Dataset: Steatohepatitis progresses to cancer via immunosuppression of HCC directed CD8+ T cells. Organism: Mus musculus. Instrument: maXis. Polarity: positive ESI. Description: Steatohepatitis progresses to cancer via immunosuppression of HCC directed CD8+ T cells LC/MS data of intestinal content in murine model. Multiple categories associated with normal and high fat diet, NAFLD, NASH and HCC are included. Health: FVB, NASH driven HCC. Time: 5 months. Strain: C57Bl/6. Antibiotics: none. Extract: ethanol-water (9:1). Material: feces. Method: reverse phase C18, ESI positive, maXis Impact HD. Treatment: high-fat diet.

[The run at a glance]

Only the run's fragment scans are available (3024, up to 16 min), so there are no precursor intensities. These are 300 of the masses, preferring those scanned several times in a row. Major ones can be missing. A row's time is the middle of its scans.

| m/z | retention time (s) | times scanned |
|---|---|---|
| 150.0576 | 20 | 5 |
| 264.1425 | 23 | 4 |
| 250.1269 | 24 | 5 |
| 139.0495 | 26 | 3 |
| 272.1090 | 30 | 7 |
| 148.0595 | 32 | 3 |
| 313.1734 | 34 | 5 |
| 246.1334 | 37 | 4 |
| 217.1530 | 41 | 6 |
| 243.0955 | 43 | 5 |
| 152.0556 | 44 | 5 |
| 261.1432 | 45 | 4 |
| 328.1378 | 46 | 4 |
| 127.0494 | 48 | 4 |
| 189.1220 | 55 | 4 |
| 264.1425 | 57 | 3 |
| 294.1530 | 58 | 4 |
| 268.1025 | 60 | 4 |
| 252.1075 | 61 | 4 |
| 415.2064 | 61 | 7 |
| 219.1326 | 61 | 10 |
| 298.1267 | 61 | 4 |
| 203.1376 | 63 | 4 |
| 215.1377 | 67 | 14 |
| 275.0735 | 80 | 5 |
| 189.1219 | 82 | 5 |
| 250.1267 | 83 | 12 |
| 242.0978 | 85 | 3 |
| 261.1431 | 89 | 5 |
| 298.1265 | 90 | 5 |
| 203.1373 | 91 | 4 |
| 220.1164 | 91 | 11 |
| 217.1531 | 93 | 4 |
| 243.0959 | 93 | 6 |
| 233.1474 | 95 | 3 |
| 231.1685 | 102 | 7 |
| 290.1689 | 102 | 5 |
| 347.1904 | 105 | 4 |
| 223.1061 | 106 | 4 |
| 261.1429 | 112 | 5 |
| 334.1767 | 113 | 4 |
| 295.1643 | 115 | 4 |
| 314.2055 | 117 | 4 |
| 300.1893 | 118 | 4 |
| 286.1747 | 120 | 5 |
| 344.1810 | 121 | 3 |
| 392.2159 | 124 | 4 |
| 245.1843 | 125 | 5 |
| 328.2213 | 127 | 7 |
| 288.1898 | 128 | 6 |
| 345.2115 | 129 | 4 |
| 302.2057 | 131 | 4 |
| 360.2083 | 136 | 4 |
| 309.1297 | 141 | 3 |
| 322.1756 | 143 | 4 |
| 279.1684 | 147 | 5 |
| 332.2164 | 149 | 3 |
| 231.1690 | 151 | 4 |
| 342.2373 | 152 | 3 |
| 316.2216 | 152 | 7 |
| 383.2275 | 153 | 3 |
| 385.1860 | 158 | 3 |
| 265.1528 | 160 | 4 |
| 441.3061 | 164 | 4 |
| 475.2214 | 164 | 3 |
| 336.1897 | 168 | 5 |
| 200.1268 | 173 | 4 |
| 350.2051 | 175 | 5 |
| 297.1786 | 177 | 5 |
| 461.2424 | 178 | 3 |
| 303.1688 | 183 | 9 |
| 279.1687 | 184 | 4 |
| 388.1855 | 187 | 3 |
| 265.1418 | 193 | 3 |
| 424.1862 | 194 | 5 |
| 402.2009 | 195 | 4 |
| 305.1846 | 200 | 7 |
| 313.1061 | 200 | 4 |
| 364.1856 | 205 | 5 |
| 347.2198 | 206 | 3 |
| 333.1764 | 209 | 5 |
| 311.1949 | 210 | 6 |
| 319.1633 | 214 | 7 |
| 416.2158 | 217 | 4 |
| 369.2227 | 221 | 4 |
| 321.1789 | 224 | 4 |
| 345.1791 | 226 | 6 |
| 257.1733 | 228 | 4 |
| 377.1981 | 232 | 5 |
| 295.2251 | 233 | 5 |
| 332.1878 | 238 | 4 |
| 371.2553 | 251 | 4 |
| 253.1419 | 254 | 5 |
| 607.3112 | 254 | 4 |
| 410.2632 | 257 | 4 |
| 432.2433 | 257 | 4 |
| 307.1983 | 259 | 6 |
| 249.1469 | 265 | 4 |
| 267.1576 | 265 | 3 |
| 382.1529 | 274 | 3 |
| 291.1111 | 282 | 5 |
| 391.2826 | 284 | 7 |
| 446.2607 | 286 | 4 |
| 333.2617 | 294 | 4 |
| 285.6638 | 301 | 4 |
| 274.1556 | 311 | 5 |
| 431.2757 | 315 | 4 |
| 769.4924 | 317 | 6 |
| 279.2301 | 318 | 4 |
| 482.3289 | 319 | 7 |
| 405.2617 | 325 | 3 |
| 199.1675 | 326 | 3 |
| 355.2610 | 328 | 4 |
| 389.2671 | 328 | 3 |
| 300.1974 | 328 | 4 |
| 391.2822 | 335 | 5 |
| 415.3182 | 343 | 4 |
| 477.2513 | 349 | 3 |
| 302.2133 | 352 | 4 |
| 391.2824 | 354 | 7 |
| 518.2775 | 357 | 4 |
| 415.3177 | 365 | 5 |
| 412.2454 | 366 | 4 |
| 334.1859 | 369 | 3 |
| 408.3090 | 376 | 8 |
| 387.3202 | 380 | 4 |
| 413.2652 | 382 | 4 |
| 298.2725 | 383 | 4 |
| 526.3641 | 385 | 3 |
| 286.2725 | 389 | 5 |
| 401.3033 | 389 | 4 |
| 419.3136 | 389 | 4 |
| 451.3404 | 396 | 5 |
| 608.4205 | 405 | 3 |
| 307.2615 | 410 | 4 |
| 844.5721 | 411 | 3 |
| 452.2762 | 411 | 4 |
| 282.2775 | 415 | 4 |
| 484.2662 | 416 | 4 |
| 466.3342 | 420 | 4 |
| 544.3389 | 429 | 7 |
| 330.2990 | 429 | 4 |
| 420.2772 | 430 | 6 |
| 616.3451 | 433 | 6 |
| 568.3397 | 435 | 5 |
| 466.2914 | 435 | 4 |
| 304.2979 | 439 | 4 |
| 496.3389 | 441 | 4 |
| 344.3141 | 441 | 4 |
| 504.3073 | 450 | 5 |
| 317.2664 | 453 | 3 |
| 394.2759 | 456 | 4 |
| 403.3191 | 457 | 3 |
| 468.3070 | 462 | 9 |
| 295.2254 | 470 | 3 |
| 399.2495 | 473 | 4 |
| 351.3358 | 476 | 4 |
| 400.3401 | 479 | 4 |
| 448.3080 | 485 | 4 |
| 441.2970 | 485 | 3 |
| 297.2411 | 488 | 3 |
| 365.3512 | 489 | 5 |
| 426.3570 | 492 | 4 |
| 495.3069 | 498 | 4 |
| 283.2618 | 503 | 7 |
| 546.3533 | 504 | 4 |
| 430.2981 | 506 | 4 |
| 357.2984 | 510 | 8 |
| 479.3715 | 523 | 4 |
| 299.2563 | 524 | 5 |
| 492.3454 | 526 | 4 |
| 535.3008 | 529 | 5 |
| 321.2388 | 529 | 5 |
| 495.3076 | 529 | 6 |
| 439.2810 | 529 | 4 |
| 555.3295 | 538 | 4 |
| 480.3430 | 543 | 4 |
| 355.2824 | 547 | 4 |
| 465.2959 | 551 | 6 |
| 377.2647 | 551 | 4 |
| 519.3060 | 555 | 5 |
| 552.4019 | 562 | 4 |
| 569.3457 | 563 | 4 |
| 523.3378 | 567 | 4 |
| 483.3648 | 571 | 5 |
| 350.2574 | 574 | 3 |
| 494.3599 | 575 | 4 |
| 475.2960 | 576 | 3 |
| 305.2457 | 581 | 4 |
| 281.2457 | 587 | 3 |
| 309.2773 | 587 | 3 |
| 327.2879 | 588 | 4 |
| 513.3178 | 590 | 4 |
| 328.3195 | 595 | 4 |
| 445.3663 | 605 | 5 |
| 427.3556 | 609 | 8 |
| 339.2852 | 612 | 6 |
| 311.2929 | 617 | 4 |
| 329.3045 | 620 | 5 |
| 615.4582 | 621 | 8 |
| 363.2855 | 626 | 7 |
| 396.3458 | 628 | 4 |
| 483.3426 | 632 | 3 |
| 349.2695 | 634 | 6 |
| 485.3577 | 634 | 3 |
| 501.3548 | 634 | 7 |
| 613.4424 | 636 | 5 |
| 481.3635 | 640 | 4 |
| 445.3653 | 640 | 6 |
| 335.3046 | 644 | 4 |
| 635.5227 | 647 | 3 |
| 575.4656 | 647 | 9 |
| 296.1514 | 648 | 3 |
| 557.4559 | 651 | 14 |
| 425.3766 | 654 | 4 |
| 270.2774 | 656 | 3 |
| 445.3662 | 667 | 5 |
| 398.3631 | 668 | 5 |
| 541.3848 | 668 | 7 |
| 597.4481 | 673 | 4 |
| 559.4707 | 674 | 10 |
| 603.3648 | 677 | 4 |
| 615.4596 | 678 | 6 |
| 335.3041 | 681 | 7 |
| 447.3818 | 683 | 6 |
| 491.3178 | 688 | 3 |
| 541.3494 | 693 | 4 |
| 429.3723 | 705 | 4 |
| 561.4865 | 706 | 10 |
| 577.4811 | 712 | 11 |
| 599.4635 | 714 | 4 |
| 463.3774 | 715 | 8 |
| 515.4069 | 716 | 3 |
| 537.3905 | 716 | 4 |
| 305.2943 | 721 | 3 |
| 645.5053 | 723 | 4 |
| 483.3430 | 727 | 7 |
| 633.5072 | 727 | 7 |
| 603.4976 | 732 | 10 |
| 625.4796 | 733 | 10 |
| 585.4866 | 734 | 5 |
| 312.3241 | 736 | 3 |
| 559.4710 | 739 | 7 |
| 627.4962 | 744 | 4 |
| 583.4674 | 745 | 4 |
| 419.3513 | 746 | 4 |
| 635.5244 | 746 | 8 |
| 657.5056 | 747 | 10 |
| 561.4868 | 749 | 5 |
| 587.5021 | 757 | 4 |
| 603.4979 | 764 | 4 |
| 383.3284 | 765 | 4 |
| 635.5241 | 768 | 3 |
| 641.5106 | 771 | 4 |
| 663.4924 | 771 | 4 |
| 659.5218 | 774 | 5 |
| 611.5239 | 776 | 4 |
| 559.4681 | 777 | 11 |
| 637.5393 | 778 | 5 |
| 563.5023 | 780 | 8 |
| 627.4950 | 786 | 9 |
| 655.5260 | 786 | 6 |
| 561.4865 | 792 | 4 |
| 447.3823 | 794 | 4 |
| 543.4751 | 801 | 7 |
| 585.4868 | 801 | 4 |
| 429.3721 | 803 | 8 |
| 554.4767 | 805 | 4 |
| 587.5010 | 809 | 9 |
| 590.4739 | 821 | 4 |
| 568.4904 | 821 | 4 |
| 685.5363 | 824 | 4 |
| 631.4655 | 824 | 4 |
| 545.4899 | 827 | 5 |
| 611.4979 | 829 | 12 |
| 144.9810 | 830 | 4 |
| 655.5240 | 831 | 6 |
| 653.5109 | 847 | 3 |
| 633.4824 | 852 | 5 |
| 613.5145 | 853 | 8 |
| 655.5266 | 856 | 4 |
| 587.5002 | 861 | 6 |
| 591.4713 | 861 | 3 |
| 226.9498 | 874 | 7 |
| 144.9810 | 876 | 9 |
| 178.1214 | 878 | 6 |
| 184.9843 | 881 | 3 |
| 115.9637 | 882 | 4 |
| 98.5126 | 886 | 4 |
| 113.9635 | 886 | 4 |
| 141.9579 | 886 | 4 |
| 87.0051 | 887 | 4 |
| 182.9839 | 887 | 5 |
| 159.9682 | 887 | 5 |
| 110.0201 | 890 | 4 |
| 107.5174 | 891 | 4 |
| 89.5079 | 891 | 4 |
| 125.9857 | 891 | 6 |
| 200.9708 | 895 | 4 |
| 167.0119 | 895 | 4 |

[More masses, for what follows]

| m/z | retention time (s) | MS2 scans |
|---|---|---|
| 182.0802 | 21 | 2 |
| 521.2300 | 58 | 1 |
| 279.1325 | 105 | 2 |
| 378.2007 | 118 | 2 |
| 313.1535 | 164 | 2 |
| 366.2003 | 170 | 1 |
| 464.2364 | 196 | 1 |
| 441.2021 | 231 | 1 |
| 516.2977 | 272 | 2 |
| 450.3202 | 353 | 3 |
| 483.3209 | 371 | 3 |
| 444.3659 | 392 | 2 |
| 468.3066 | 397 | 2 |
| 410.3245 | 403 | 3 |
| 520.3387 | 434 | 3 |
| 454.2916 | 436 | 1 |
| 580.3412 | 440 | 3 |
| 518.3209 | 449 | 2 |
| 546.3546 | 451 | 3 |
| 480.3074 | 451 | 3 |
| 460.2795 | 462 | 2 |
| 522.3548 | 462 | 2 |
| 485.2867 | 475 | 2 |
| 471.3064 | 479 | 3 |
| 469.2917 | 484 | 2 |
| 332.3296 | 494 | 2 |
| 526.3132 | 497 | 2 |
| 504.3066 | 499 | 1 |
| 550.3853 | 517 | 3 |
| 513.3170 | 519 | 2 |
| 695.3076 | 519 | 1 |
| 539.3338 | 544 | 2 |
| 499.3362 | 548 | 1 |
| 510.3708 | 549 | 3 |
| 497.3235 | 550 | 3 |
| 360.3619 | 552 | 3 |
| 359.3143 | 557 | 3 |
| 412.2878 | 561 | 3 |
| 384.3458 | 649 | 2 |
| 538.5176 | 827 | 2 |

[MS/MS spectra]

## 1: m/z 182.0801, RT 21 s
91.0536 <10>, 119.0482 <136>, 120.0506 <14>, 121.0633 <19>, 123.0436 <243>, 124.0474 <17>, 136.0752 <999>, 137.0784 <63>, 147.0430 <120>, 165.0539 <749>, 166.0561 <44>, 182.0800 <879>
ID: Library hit: Tyrosine; C9H11NO3; [M+H]+; C(N)(Cc1ccc(O)cc1)C(=O)O. Compound class: Organic acids and derivatives / Carboxylic acids and derivatives.
Assigned peaks: 182.0800: precursor; 165.0539: C9H9O3+ (NH3 lost); 147.0430: C9H7O2+ (H2O + NH3 lost); 136.0752: C8H10NO+ (CH2O2 lost); 123.0436: C7H7O2+ (C2H5NO lost); 119.0482: C8H7O+ (CH5NO2 lost)

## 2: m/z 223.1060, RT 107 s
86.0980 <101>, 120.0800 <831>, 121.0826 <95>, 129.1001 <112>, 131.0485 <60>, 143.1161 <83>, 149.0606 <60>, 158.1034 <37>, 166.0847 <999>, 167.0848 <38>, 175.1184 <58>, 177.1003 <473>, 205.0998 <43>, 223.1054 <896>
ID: [M+H]+ of C11H14N2O3. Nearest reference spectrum Glycyl-L-phenylalanine, NCC(=O)NC(Cc1ccccc1)C(=O)O; the fit is partial, so an isomer is as likely. (Organic acids and derivatives / Carboxylic acids and derivatives).
Assigned peaks: 223.1054: precursor; 177.1003: C10H13N2O+ (CH2O2 lost); 166.0847: C9H12NO2+ (C2H3NO lost); 149.0606: C9H9O2+ (C2H6N2O lost); 131.0485: C9H7O+ (C2H8N2O2 lost); 120.0800: C8H10N+

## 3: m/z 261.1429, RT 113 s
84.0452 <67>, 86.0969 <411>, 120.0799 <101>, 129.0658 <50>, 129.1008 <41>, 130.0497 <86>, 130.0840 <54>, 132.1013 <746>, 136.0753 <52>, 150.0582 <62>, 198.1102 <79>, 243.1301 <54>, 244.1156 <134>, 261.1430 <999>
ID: Level 3: C11H20N2O5 | [M+H]+ | gamma-Glutamylleucine or isomer | CC(C)CC(N=C(O)CCC(N)C(=O)O)C(=O)O. Compound class: Organic acids and derivatives > Carboxylic acids and derivatives.
Assigned peaks: 261.1430: precursor; 244.1156: C11H18NO5+ (NH3 lost); 198.1102: C10H16NO3+ (CH5NO2 lost); 132.1013: C6H14NO2+; 130.0497: C5H8NO3+; 86.0969: C5H12N+; 84.0452: C4H6NO+

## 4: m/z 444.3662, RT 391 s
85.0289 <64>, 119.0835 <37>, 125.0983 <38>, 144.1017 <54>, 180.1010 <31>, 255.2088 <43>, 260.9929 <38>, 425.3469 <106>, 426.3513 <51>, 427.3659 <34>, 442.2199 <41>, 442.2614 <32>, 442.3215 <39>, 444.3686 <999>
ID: acylcarnitine; CAR 18:0;O; C25H49NO5; [M+H]+.
Assigned peaks: 444.3686: precursor; 180.1010: C10H14NO2+; 144.1017: C7H14NO2+; 119.0835: C9H11+; 85.0289: C4H5O2+

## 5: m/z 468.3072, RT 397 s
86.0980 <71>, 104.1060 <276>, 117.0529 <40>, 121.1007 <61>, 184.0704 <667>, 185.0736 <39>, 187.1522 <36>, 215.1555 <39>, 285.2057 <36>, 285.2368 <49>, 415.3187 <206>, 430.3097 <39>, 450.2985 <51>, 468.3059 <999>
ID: [M+H]+ of LPC 14:0, C22H46NO7P (rule-based lipid annotation). The spectrum gives chain length, not branching or attachment site.
Assigned peaks: 468.3059: precursor; 450.2985: C22H45NO6P+ (H2O lost); 285.2057: C16H29O4+; 121.1007: C9H13+; 117.0529: C5H9O3+; 104.1060: C5H14NO+

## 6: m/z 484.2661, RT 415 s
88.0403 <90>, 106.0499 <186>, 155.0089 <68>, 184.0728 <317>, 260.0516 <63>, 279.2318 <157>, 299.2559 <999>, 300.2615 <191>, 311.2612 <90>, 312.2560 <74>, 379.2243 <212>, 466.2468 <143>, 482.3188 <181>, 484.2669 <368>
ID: Likely the lipid LPS 15:0 (C21H42NO9P, [M+H]+). A better scan would help confirm this. (p = 0.71).
Assigned peaks: 484.2669: precursor; 379.2243: C18H36O6P+; 299.2559: C18H35O3+; 279.2318: C18H31O2+; 260.0516: C6H15NO8P+; 184.0728: C5H15NO4P+; 155.0089: C3H8O5P+; 106.0499: C3H8NO3+; 88.0403: C3H6NO2+

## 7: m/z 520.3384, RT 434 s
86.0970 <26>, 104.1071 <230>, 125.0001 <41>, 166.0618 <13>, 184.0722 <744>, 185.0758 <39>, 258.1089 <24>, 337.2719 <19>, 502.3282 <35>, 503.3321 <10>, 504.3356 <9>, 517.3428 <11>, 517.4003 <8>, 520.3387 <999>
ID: Lipid: LPC 18:2 (C26H50NO7P, [M+H]+).
Assigned peaks: 520.3387: precursor; 502.3282: C26H49NO6P+ (H2O lost); 184.0722: C5H15NO4P+; 125.0001: C2H6O4P+; 104.1071: C5H14NO+

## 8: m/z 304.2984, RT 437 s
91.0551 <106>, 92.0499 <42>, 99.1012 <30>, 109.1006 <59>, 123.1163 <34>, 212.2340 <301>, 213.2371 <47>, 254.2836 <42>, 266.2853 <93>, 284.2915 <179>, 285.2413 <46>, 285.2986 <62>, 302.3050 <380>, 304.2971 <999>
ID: Benzododecinium, CCCCCCCCCCCC[N+](C)(C)Cc1ccccc1 or a close isomer (C21H38N, [M]+).

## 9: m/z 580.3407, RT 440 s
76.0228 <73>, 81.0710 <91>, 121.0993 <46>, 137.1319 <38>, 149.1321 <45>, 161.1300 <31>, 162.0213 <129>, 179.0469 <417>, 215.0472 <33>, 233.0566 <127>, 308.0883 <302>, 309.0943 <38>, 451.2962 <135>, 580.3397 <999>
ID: [M+H]+ of C30H49N3O6S; a weak lead is CC(C)=CCCC(C)=CCCC(C)=CCCC(C)=CCSCC(NC(=O)CCC(N)C(=O)O)C(=O)NCC(=O)O or something close to it. (p = 0.64). Class: Carboxylic acids and derivatives.
Assigned peaks: 580.3397: precursor; 451.2962: C25H43N2O3S+; 162.0213: C5H8NO3S+; 149.1321: C11H17+; 137.1319: C10H17+; 121.0993: C9H13+; 81.0710: C6H9+

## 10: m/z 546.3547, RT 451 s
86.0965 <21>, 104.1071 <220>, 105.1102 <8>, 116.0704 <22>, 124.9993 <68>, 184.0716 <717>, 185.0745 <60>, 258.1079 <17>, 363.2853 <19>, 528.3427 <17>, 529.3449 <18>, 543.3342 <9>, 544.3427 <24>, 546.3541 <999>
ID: Fragments are those of a lysophosphatidylcholine. Mass fits LPC 20:3, C28H52NO7P, as [M+H]+.
Assigned peaks: 546.3541: precursor; 184.0716: C5H15NO4P+; 124.9993: C2H6O4P+; 104.1071: C5H14NO+

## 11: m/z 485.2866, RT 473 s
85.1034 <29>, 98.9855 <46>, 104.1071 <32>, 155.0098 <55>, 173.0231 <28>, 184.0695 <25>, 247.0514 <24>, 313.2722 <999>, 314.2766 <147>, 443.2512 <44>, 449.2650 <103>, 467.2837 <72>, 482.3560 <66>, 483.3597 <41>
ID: A weak lead: LPG 16:0, C22H45O9P, [M+H]+. A better scan would help confirm this. (p = 0.69).
Assigned peaks: 449.2650: C22H42O7P+ (2 H2O lost); 313.2722: C19H37O3+; 155.0098: C3H8O5P+

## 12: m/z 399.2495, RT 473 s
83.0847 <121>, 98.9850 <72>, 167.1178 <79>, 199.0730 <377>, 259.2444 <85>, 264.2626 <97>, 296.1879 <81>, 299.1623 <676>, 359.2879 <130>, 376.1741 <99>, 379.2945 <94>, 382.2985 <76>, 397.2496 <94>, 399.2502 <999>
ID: [M+H]+ of C18H39O7P; a weak lead is Tri(butoxyethyl)phosphate, CCCCOCCOP(=O)(OCCOCCCC)OCCOCCCC or something close to it. (p = 0.69). Class: Organic phosphoric acids and derivatives.
Chance of each structure for C18H39O7P [M+H]+: Tri(butoxyethyl)phosphate, CCCCOCCOP(=O)(OCCOCCCC)OCCOCCCC: 0.56; tris[1-(2-methylpropoxy)ethyl] phosphate, CC(C)COC(C)OP(=O)(OC(C)OCC(C)C)OC(C)OCC(C)C: 0.09; other: 0.35
Assigned peaks: 399.2502: precursor; 299.1623: C12H28O6P+; 98.9850: H4O4P+; 83.0847: C6H11+

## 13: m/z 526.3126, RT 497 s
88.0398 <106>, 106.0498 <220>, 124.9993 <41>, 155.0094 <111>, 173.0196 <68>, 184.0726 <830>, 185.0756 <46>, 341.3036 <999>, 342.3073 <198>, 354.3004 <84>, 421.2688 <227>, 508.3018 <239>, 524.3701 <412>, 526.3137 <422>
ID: A weak lead: LPS 18:0, C24H48NO9P, [M+H]+. (p = 0.56).
Assigned peaks: 526.3137: precursor; 508.3018: C24H47NO8P+ (H2O lost); 421.2688: C21H42O6P+; 354.3004: C21H40NO3+; 341.3036: C21H41O3+; 184.0726: C5H15NO4P+; 173.0196: C3H10O6P+; 155.0094: C3H8O5P+; 124.9993: C2H6O4P+; 106.0498: C3H8NO3+; 88.0398: C3H6NO2+

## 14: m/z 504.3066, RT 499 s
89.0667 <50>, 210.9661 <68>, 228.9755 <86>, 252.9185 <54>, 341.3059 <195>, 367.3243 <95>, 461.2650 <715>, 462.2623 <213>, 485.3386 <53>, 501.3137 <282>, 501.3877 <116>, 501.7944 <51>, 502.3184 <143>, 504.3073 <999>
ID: A weak lead: LPE 18:0, C23H48NO7P, [M+Na]+.

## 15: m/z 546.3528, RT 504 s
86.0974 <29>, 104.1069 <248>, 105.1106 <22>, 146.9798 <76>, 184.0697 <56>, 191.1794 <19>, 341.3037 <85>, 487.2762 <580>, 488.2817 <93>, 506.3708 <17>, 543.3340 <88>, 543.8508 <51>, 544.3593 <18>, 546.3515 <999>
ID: Level 3: C26H54NO7P | [M+Na]+ | LPC 18:0 or isomer. Branching and the place of the chain on the backbone are not determined. Class: lysophosphatidylcholine.
Assigned peaks: 546.3515: precursor; 487.2762: C23H45NaO7P+ (C3H9N lost); 341.3037: C21H41O3+; 146.9798: C2H5NaO4P+; 104.1069: C5H14NO+; 86.0974: C5H12N+

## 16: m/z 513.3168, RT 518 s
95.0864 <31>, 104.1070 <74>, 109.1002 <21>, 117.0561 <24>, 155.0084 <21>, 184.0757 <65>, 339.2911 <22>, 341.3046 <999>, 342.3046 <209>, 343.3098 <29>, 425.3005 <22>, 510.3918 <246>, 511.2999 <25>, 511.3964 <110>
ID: Likely the lipid LPG 18:0 (C24H49O9P, [M+H]+). (p = 0.77).
Assigned peaks: 341.3046: C21H41O3+

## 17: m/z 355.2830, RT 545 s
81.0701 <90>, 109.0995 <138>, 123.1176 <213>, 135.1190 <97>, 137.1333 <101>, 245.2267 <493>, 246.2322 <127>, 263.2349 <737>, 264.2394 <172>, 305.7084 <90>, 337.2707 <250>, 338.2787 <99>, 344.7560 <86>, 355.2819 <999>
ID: Likely the lipid MG 18:2 (C21H38O4, [M+H]+). (p = 0.75).
Assigned peaks: 355.2819: precursor; 337.2707: C21H37O3+ (H2O lost); 263.2349: C18H31O+ (C3H8O3 lost); 245.2267: C18H29+; 137.1333: C10H17+; 123.1176: C9H15+; 109.0995: C8H13+; 81.0701: C6H9+

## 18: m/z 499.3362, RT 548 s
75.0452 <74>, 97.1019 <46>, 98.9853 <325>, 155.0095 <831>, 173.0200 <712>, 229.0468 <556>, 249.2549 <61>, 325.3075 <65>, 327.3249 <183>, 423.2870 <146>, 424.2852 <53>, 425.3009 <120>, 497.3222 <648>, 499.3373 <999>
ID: A weak lead: LPG O-18:0, C24H51O8P, [M+H]+. (p = 0.60).
Assigned peaks: 499.3373: precursor; 425.3009: C21H46O6P+ (C3H6O2 lost); 423.2870: C21H44O6P+ (C3H8O2 lost); 327.3249: C21H43O2+; 325.3075: C21H41O2+; 249.2549: C18H33+; 173.0200: C3H10O6P+; 155.0095: C3H8O5P+; 98.9853: H4O4P+; 97.1019: C7H13+; 75.0452: C3H7O2+

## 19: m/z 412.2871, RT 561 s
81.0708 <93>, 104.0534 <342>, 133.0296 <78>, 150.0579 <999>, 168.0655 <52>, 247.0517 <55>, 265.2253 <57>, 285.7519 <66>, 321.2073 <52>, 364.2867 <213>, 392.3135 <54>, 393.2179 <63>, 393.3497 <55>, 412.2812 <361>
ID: Likely the lipid FA 18:2 amide of methionine (C23H41NO3S, [M+H]+). (p = 0.75).
Assigned peaks: 168.0655: C8H10NO3+; 150.0579: C5H12NO2S+; 104.0534: C4H10NS+; 81.0708: C6H9+

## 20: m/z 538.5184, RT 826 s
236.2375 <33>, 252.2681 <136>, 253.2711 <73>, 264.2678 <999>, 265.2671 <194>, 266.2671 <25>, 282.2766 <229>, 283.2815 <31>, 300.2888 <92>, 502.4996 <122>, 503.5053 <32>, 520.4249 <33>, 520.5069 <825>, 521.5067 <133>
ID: Fragments are those of a ceramide. Mass fits Cer 18:1;O2/16:0, C34H67NO3, as [M+H]+.
Assigned peaks: 520.5069: C34H66NO2+ (H2O lost); 502.4996: C34H64NO+ (2 H2O lost); 300.2888: C18H38NO2+; 282.2766: C18H36NO+; 264.2678: C18H34N+; 252.2681: C17H34N+

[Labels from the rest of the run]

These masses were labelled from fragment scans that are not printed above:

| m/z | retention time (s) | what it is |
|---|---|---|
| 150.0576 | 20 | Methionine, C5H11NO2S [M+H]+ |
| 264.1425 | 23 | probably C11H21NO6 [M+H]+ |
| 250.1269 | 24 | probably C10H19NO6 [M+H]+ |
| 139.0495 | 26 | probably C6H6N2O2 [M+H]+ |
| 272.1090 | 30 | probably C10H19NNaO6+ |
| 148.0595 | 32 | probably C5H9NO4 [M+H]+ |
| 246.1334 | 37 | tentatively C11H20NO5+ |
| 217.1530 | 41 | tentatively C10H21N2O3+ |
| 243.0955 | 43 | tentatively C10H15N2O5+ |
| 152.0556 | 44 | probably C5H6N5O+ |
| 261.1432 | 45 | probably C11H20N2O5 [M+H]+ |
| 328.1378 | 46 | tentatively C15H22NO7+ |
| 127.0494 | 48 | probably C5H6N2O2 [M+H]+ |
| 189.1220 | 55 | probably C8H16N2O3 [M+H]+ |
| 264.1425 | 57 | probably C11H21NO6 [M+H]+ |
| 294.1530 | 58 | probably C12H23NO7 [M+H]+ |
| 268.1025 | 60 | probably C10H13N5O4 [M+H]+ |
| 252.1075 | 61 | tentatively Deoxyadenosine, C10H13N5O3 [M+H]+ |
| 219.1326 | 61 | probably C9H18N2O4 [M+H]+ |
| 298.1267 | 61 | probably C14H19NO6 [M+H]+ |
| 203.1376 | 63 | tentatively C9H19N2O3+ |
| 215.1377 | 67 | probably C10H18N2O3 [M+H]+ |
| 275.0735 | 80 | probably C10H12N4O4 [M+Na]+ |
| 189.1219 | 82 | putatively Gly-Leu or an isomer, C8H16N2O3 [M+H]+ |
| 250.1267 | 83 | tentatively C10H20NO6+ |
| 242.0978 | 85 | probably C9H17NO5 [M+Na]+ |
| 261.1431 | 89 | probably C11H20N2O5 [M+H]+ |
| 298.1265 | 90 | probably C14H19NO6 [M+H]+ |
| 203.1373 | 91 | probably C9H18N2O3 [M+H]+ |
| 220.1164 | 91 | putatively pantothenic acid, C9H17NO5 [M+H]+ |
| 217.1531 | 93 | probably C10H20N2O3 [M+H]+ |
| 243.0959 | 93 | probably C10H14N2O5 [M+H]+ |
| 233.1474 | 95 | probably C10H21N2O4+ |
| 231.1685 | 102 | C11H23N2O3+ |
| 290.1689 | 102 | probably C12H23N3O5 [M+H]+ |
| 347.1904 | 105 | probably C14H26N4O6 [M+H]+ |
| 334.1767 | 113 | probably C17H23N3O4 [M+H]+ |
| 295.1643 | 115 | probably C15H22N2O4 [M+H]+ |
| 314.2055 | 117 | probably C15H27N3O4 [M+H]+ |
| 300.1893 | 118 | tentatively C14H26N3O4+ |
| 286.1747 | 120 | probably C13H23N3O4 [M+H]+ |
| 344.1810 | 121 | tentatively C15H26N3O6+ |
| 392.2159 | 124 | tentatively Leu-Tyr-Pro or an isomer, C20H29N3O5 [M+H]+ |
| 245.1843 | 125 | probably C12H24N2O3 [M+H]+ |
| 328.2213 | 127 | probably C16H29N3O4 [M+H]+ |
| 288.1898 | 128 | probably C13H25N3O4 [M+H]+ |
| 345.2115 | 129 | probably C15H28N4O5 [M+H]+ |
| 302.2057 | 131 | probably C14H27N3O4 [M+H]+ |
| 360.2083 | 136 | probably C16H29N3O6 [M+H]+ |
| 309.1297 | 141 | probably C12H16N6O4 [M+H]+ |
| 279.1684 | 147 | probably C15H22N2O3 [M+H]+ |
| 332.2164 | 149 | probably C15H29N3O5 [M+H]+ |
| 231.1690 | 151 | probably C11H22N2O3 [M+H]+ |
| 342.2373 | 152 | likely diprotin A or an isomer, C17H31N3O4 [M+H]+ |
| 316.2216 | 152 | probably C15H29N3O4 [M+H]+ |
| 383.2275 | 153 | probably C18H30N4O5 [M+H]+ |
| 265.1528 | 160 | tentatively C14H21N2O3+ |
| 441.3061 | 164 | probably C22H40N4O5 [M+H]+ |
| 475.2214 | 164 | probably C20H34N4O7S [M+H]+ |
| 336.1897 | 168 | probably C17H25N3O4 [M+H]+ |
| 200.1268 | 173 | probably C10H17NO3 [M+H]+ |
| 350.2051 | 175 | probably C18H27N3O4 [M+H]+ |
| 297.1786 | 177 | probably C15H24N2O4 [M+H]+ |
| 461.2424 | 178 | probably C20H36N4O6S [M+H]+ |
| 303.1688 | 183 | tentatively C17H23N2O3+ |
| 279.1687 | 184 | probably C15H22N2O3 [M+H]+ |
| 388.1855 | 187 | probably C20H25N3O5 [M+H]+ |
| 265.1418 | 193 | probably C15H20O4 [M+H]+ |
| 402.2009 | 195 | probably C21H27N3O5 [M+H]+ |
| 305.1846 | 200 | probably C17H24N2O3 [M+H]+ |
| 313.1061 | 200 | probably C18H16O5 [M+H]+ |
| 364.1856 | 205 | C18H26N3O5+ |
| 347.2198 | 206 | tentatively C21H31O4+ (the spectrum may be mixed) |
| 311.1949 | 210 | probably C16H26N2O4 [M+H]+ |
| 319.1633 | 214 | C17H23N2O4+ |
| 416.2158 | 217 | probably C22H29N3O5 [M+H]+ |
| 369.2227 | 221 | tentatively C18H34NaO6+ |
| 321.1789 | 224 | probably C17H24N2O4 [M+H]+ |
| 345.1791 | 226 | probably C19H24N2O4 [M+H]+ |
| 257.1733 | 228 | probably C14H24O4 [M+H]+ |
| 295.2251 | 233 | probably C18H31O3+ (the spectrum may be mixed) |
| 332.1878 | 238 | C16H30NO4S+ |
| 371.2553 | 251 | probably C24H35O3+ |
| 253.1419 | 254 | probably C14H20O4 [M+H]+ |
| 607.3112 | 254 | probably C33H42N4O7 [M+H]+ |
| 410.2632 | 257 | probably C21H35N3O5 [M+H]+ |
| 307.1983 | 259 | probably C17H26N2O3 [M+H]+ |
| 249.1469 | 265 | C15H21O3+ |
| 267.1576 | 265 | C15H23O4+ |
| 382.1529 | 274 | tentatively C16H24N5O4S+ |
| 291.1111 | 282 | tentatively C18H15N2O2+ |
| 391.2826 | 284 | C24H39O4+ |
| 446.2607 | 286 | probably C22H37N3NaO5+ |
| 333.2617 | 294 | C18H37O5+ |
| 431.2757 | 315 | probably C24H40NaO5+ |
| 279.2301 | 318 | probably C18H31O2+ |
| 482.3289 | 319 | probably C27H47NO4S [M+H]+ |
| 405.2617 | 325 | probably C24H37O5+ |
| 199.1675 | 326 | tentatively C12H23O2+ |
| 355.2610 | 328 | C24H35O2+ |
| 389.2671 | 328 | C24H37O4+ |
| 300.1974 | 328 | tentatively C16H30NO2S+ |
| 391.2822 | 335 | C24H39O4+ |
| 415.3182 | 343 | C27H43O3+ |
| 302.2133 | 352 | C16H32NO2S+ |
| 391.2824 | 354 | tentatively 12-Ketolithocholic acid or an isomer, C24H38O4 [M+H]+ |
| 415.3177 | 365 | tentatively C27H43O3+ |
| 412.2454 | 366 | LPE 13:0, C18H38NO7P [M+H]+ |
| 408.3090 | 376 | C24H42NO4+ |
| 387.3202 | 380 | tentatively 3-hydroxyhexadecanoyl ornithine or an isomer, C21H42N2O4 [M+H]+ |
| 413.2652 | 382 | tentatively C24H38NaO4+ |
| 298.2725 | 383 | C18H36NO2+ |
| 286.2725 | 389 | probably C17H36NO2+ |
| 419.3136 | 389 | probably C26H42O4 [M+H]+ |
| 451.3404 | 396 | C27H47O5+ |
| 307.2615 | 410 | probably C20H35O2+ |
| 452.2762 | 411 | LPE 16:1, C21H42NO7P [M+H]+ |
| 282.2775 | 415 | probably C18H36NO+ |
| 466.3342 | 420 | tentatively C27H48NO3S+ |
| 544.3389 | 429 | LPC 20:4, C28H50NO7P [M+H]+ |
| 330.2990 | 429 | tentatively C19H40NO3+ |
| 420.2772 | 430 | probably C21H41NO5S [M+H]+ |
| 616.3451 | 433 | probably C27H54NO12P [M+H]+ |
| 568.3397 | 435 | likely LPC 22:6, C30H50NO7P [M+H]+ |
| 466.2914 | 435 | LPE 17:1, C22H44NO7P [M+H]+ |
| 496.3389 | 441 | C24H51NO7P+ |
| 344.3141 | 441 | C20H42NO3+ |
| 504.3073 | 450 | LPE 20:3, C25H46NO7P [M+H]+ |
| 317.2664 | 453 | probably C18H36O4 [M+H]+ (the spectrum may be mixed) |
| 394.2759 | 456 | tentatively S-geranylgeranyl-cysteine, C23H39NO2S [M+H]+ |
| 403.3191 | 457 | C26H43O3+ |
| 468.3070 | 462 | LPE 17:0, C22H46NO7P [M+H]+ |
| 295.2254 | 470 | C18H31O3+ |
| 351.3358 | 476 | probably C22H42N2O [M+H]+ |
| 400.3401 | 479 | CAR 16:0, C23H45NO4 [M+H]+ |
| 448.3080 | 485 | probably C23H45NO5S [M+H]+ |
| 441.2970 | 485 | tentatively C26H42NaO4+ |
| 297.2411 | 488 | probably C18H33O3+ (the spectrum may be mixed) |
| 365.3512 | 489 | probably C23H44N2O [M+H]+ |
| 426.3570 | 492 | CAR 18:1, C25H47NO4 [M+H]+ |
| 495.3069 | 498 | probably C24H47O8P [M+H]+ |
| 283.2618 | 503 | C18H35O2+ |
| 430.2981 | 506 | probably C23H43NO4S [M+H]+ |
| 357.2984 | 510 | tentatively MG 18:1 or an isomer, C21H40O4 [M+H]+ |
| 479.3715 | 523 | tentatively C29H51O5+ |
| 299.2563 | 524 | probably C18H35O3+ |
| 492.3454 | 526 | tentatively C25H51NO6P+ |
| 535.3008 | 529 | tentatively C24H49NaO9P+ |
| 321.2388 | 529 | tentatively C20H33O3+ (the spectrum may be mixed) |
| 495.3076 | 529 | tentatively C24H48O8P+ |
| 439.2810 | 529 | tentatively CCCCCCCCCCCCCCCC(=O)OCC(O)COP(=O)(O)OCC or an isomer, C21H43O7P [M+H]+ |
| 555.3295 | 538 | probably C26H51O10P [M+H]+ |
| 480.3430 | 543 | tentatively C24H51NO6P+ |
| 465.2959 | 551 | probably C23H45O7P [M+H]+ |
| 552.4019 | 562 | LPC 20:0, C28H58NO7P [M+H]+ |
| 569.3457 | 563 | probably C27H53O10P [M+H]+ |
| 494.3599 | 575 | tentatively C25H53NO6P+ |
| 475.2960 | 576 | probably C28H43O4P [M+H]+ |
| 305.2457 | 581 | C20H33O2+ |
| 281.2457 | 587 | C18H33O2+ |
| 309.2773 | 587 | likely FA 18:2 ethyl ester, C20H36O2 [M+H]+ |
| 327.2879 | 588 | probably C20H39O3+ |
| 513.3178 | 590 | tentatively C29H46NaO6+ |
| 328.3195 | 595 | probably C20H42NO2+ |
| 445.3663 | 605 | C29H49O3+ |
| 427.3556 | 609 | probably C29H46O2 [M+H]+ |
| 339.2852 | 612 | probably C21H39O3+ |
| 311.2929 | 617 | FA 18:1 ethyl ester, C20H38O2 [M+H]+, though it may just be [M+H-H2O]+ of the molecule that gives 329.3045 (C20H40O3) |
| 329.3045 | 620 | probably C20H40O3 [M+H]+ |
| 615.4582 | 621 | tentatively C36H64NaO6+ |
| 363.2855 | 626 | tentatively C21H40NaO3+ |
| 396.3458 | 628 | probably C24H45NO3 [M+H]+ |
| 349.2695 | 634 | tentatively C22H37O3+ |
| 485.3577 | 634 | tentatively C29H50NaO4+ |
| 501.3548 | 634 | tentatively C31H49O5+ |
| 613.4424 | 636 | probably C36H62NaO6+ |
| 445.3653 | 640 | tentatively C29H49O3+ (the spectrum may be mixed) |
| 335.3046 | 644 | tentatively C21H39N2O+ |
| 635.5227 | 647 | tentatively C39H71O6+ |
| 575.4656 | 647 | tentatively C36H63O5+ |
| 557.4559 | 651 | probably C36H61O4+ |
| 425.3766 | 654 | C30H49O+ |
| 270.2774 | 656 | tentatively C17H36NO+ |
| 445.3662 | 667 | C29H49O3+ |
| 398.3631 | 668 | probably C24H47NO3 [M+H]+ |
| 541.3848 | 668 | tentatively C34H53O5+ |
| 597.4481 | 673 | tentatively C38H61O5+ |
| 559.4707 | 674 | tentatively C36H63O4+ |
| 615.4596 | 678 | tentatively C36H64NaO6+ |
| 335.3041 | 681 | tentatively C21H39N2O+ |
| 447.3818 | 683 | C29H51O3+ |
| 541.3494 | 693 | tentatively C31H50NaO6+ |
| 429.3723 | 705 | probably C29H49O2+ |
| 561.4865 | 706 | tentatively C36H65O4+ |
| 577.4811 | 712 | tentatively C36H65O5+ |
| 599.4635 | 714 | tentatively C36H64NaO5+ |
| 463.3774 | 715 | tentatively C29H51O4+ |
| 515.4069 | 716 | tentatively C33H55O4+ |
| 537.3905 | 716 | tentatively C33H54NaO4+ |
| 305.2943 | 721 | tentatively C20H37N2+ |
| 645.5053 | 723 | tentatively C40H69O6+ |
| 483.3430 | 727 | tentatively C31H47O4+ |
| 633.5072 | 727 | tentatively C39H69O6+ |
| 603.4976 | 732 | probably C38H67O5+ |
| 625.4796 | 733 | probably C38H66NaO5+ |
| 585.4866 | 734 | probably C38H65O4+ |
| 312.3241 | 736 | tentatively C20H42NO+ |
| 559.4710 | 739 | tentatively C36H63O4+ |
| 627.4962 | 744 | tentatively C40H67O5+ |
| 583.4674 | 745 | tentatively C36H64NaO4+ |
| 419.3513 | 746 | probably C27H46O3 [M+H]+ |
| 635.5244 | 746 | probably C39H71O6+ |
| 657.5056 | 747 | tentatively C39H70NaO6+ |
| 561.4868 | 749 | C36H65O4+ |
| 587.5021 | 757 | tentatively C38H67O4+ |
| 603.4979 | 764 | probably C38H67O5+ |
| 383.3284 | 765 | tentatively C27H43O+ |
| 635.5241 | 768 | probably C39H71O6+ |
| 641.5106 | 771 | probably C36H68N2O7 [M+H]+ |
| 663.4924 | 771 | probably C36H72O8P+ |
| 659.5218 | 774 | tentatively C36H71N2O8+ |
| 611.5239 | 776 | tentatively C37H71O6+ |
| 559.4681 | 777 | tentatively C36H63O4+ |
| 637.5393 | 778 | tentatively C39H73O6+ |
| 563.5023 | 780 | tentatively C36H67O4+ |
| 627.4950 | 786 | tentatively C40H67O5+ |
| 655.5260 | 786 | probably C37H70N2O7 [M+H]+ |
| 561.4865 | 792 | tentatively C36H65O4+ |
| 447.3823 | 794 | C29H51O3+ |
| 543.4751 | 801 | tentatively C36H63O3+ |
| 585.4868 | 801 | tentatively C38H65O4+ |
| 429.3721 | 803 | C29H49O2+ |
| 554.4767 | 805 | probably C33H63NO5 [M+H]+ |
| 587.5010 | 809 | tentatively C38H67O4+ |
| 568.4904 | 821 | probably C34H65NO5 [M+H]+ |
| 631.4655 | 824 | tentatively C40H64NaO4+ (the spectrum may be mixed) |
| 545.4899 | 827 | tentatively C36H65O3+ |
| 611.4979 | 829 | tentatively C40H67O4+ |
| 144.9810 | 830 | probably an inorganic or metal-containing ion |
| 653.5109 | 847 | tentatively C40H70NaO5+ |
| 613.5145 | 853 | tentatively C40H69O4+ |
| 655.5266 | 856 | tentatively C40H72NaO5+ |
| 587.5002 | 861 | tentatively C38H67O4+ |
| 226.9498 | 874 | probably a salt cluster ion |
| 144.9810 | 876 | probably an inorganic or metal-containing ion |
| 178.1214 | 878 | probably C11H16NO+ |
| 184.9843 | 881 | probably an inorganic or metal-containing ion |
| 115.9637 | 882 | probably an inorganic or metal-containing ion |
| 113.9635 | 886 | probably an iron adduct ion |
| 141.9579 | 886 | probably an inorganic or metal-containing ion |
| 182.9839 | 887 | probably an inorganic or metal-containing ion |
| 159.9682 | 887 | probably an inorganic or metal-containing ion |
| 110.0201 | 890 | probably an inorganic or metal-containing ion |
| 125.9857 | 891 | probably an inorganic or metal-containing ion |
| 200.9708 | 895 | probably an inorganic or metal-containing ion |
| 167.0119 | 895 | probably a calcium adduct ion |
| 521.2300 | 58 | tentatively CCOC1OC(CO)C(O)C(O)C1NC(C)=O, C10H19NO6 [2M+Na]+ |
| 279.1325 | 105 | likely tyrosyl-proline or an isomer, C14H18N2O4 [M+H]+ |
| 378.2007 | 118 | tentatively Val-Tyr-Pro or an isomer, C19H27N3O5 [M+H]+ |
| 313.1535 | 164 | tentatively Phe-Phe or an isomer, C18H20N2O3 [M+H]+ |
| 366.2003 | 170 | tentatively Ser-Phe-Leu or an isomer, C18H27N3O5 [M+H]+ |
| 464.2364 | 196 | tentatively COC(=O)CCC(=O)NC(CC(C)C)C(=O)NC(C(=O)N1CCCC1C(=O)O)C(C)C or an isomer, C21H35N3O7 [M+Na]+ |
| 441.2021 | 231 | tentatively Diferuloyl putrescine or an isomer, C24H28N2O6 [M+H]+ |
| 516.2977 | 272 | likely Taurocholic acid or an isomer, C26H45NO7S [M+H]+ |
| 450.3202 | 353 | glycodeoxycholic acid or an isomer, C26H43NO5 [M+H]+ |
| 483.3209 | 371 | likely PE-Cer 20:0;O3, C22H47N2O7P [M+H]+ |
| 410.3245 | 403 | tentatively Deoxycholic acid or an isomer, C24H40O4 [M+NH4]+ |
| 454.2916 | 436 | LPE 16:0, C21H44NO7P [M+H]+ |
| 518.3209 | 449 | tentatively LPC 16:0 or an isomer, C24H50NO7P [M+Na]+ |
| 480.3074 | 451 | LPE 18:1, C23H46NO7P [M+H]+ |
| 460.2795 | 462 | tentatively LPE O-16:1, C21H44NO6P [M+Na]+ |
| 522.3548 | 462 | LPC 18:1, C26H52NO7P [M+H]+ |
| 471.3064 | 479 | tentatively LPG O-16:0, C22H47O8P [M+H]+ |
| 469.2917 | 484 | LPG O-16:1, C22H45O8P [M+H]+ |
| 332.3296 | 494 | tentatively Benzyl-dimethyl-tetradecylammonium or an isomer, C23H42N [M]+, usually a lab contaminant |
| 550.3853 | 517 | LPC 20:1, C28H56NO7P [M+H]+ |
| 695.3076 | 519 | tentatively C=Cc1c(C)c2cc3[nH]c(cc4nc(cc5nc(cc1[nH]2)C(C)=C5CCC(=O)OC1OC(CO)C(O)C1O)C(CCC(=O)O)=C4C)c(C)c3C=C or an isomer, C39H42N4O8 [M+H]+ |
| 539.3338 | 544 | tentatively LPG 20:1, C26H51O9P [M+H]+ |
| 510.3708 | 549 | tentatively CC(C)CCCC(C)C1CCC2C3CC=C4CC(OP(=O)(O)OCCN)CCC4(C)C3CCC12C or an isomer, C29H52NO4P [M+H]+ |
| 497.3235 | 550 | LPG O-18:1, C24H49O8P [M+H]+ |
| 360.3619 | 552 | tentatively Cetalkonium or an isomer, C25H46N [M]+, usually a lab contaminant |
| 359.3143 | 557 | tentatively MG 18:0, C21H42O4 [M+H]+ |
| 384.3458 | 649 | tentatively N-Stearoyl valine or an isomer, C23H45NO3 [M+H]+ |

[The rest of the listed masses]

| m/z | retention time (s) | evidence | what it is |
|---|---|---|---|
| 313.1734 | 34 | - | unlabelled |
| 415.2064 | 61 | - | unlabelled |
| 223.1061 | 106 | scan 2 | tentatively Glycyl-L-phenylalanine or an isomer, C11H14N2O3 [M+H]+ |
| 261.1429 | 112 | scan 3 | tentatively gamma-Glutamylleucine or an isomer, C11H20N2O5 [M+H]+ |
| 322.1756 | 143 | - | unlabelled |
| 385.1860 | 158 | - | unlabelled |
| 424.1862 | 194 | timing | probably [M+Na]+ of the molecule that gives 402.2009 (C21H27N3O5) |
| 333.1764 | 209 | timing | probably [M+Na]+ of the molecule that gives 311.1949 (C16H26N2O4) |
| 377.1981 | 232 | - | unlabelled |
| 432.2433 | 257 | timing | probably [M+Na]+ of the molecule that gives 410.2632 (C21H35N3O5) |
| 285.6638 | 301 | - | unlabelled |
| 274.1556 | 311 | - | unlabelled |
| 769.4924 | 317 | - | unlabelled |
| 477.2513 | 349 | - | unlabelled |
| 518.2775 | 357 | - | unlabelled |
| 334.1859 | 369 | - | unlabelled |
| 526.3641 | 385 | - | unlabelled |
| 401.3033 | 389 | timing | probably [M+H-H2O]+ of the molecule that gives 419.3136 (C26H42O4) |
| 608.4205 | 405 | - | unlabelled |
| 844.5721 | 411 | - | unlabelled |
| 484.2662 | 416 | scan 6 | likely LPS 15:0, C21H42NO9P [M+H]+ |
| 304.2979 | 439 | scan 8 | likely Benzododecinium or an isomer, C21H38N [M]+, usually a lab contaminant |
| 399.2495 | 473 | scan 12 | tentatively Tri(butoxyethyl)phosphate or an isomer, C18H39O7P [M+H]+, usually a lab contaminant |
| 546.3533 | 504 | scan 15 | tentatively LPC 18:0 or an isomer, C26H54NO7P [M+Na]+ |
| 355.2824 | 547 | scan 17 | likely MG 18:2, C21H38O4 [M+H]+ |
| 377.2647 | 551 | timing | probably [M+Na]+ of the molecule that gives 355.2824 (likely MG 18:2) |
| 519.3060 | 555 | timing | probably [M+Na]+ of the molecule that gives 497.3235 (LPG O-18:1) |
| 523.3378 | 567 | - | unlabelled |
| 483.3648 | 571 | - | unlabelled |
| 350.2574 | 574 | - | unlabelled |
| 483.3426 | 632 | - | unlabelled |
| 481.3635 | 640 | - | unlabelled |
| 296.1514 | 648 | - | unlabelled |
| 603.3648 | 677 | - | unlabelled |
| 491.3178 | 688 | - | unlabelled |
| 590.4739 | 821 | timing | probably [M+Na]+ of the molecule that gives 568.4904 (C34H65NO5) |
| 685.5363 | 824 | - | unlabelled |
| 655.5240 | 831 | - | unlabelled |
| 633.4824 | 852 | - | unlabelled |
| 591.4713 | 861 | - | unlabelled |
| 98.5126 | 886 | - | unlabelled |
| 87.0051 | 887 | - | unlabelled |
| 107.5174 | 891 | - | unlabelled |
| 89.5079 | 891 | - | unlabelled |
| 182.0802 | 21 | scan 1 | putatively Tyrosine, C9H11NO3 [M+H]+ |
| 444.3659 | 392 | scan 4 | CAR 18:0;O, C25H49NO5 [M+H]+ |
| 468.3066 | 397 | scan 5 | LPC 14:0, C22H46NO7P [M+H]+ |
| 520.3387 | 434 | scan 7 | LPC 18:2, C26H50NO7P [M+H]+ |
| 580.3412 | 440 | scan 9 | tentatively CC(C)=CCCC(C)=CCCC(C)=CCCC(C)=CCSCC(NC(=O)CCC(N)C(=O)O)C(=O)NCC(=O)O or an isomer, C30H49N3O6S [M+H]+ |
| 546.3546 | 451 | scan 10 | LPC 20:3, C28H52NO7P [M+H]+ |
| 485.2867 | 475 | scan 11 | tentatively LPG 16:0, C22H45O9P [M+H]+ |
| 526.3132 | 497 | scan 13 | tentatively LPS 18:0, C24H48NO9P [M+H]+ |
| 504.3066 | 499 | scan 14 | tentatively LPE 18:0, C23H48NO7P [M+Na]+ |
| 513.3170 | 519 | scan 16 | likely LPG 18:0, C24H49O9P [M+H]+ |
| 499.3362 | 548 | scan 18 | tentatively LPG O-18:0, C24H51O8P [M+H]+ |
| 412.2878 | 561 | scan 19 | likely FA 18:2 amide of methionine, C23H41NO3S [M+H]+ |
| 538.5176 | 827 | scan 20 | Cer 18:1;O2/16:0, C34H67NO3 [M+H]+ |

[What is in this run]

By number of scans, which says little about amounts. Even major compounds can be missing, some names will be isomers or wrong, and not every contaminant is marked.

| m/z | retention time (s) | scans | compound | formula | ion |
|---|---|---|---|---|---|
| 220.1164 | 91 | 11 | putatively pantothenic acid | C9H17NO5 | [M+H]+ |
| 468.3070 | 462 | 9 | LPE 17:0 | C22H46NO7P | [M+H]+ |
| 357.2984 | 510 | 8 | tentatively MG 18:1 or an isomer | C21H40O4 | [M+H]+ |
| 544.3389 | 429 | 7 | LPC 20:4 | C28H50NO7P | [M+H]+ |
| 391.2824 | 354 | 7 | tentatively 12-Ketolithocholic acid or an isomer | C24H38O4 | [M+H]+ |
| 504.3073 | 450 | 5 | LPE 20:3 | C25H46NO7P | [M+H]+ |
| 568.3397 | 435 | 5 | likely LPC 22:6 | C30H50NO7P | [M+H]+ |
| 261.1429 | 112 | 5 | tentatively gamma-Glutamylleucine or an isomer | C11H20N2O5 | [M+H]+ |
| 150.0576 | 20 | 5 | Methionine | C5H11NO2S | [M+H]+ |
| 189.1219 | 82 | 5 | putatively Gly-Leu or an isomer | C8H16N2O3 | [M+H]+ |
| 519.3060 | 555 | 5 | LPG O-18:1 | C24H49O8P | probably [M+Na]+ |
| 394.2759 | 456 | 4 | tentatively S-geranylgeranyl-cysteine | C23H39NO2S | [M+H]+ |
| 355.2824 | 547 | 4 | likely MG 18:2 | C21H38O4 | [M+H]+ |
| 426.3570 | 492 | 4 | CAR 18:1 | C25H47NO4 | [M+H]+ |
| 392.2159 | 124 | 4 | tentatively Leu-Tyr-Pro or an isomer | C20H29N3O5 | [M+H]+ |
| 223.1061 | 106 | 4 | tentatively Glycyl-L-phenylalanine or an isomer | C11H14N2O3 | [M+H]+ |
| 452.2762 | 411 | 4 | LPE 16:1 | C21H42NO7P | [M+H]+ |
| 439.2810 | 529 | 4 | tentatively CCCCCCCCCCCCCCCC(=O)OCC(O)COP(=O)(O)OCC or an isomer | C21H43O7P | [M+H]+ |
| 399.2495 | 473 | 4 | tentatively Tri(butoxyethyl)phosphate or an isomer, usually a lab contaminant | C18H39O7P | [M+H]+ |
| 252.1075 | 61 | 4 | tentatively Deoxyadenosine | C10H13N5O3 | [M+H]+ |
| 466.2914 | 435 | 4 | LPE 17:1 | C22H44NO7P | [M+H]+ |
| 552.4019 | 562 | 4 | LPC 20:0 | C28H58NO7P | [M+H]+ |
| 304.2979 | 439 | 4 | likely Benzododecinium or an isomer, usually a lab contaminant | C21H38N | [M]+ |
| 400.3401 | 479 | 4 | CAR 16:0 | C23H45NO4 | [M+H]+ |
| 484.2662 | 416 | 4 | likely LPS 15:0 | C21H42NO9P | [M+H]+ |
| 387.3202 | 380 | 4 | tentatively 3-hydroxyhexadecanoyl ornithine or an isomer | C21H42N2O4 | [M+H]+ |
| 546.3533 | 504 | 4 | tentatively LPC 18:0 or an isomer | C26H54NO7P | [M+Na]+ |
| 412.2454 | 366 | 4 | LPE 13:0 | C18H38NO7P | [M+H]+ |
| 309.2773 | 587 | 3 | likely FA 18:2 ethyl ester | C20H36O2 | [M+H]+ |
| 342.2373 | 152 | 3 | likely diprotin A or an isomer | C17H31N3O4 | [M+H]+ |
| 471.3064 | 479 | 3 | tentatively LPG O-16:0 | C22H47O8P | [M+H]+ |
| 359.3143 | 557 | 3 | tentatively MG 18:0 | C21H42O4 | [M+H]+ |
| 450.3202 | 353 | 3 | glycodeoxycholic acid or an isomer | C26H43NO5 | [M+H]+ |
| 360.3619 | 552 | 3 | tentatively Cetalkonium or an isomer, usually a lab contaminant | C25H46N | [M]+ |
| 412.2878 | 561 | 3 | likely FA 18:2 amide of methionine | C23H41NO3S | [M+H]+ |
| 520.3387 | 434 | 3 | LPC 18:2 | C26H50NO7P | [M+H]+ |
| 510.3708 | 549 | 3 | tentatively CC(C)CCCC(C)C1CCC2C3CC=C4CC(OP(=O)(O)OCCN)CCC4(C)C3CCC12C or an isomer | C29H52NO4P | [M+H]+ |
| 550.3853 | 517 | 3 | LPC 20:1 | C28H56NO7P | [M+H]+ |
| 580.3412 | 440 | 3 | tentatively CC(C)=CCCC(C)=CCCC(C)=CCCC(C)=CCSCC(NC(=O)CCC(N)C(=O)O)C(=O)NCC(=O)O or an isomer | C30H49N3O6S | [M+H]+ |
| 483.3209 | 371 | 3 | likely PE-Cer 20:0;O3 | C22H47N2O7P | [M+H]+ |
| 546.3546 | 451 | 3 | LPC 20:3 | C28H52NO7P | [M+H]+ |
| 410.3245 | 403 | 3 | tentatively Deoxycholic acid or an isomer | C24H40O4 | [M+NH4]+ |
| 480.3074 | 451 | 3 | LPE 18:1 | C23H46NO7P | [M+H]+ |
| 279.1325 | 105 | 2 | likely tyrosyl-proline or an isomer | C14H18N2O4 | [M+H]+ |
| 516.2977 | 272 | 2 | likely Taurocholic acid or an isomer | C26H45NO7S | [M+H]+ |
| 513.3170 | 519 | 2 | likely LPG 18:0 | C24H49O9P | [M+H]+ |
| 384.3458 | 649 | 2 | tentatively N-Stearoyl valine or an isomer | C23H45NO3 | [M+H]+ |
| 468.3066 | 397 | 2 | LPC 14:0 | C22H46NO7P | [M+H]+ |
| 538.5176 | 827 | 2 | Cer 18:1;O2/16:0 | C34H67NO3 | [M+H]+ |
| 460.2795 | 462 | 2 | tentatively LPE O-16:1 | C21H44NO6P | [M+Na]+ |
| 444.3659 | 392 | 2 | CAR 18:0;O | C25H49NO5 | [M+H]+ |
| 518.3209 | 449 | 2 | tentatively LPC 16:0 or an isomer | C24H50NO7P | [M+Na]+ |
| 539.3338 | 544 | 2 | tentatively LPG 20:1 | C26H51O9P | [M+H]+ |
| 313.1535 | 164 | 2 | tentatively Phe-Phe or an isomer | C18H20N2O3 | [M+H]+ |
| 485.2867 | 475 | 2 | tentatively LPG 16:0 | C22H45O9P | [M+H]+ |
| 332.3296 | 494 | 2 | tentatively Benzyl-dimethyl-tetradecylammonium or an isomer, usually a lab contaminant | C23H42N | [M]+ |
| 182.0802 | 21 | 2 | putatively Tyrosine | C9H11NO3 | [M+H]+ |
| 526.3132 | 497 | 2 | tentatively LPS 18:0 | C24H48NO9P | [M+H]+ |
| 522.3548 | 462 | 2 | LPC 18:1 | C26H52NO7P | [M+H]+ |
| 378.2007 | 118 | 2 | tentatively Val-Tyr-Pro or an isomer | C19H27N3O5 | [M+H]+ |
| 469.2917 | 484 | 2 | LPG O-16:1 | C22H45O8P | [M+H]+ |
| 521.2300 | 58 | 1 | tentatively CCOC1OC(CO)C(O)C(O)C1NC(C)=O | C10H19NO6 | [2M+Na]+ |
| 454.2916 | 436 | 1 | LPE 16:0 | C21H44NO7P | [M+H]+ |
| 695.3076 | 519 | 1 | tentatively C=Cc1c(C)c2cc3[nH]c(cc4nc(cc5nc(cc1[nH]2)C(C)=C5CCC(=O)OC1OC(CO)C(O)C1O)C(CCC(=O)O)=C4C)c(C)c3C=C or an isomer | C39H42N4O8 | [M+H]+ |
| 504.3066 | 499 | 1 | tentatively LPE 18:0 | C23H48NO7P | [M+Na]+ |
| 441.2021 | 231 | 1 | tentatively Diferuloyl putrescine or an isomer | C24H28N2O6 | [M+H]+ |
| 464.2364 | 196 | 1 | tentatively COC(=O)CCC(=O)NC(CC(C)C)C(=O)NC(C(=O)N1CCCC1C(=O)O)C(C)C or an isomer | C21H35N3O7 | [M+Na]+ |
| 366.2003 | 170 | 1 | tentatively Ser-Phe-Leu or an isomer | C18H27N3O5 | [M+H]+ |
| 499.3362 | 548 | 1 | tentatively LPG O-18:0 | C24H51O8P | [M+H]+ |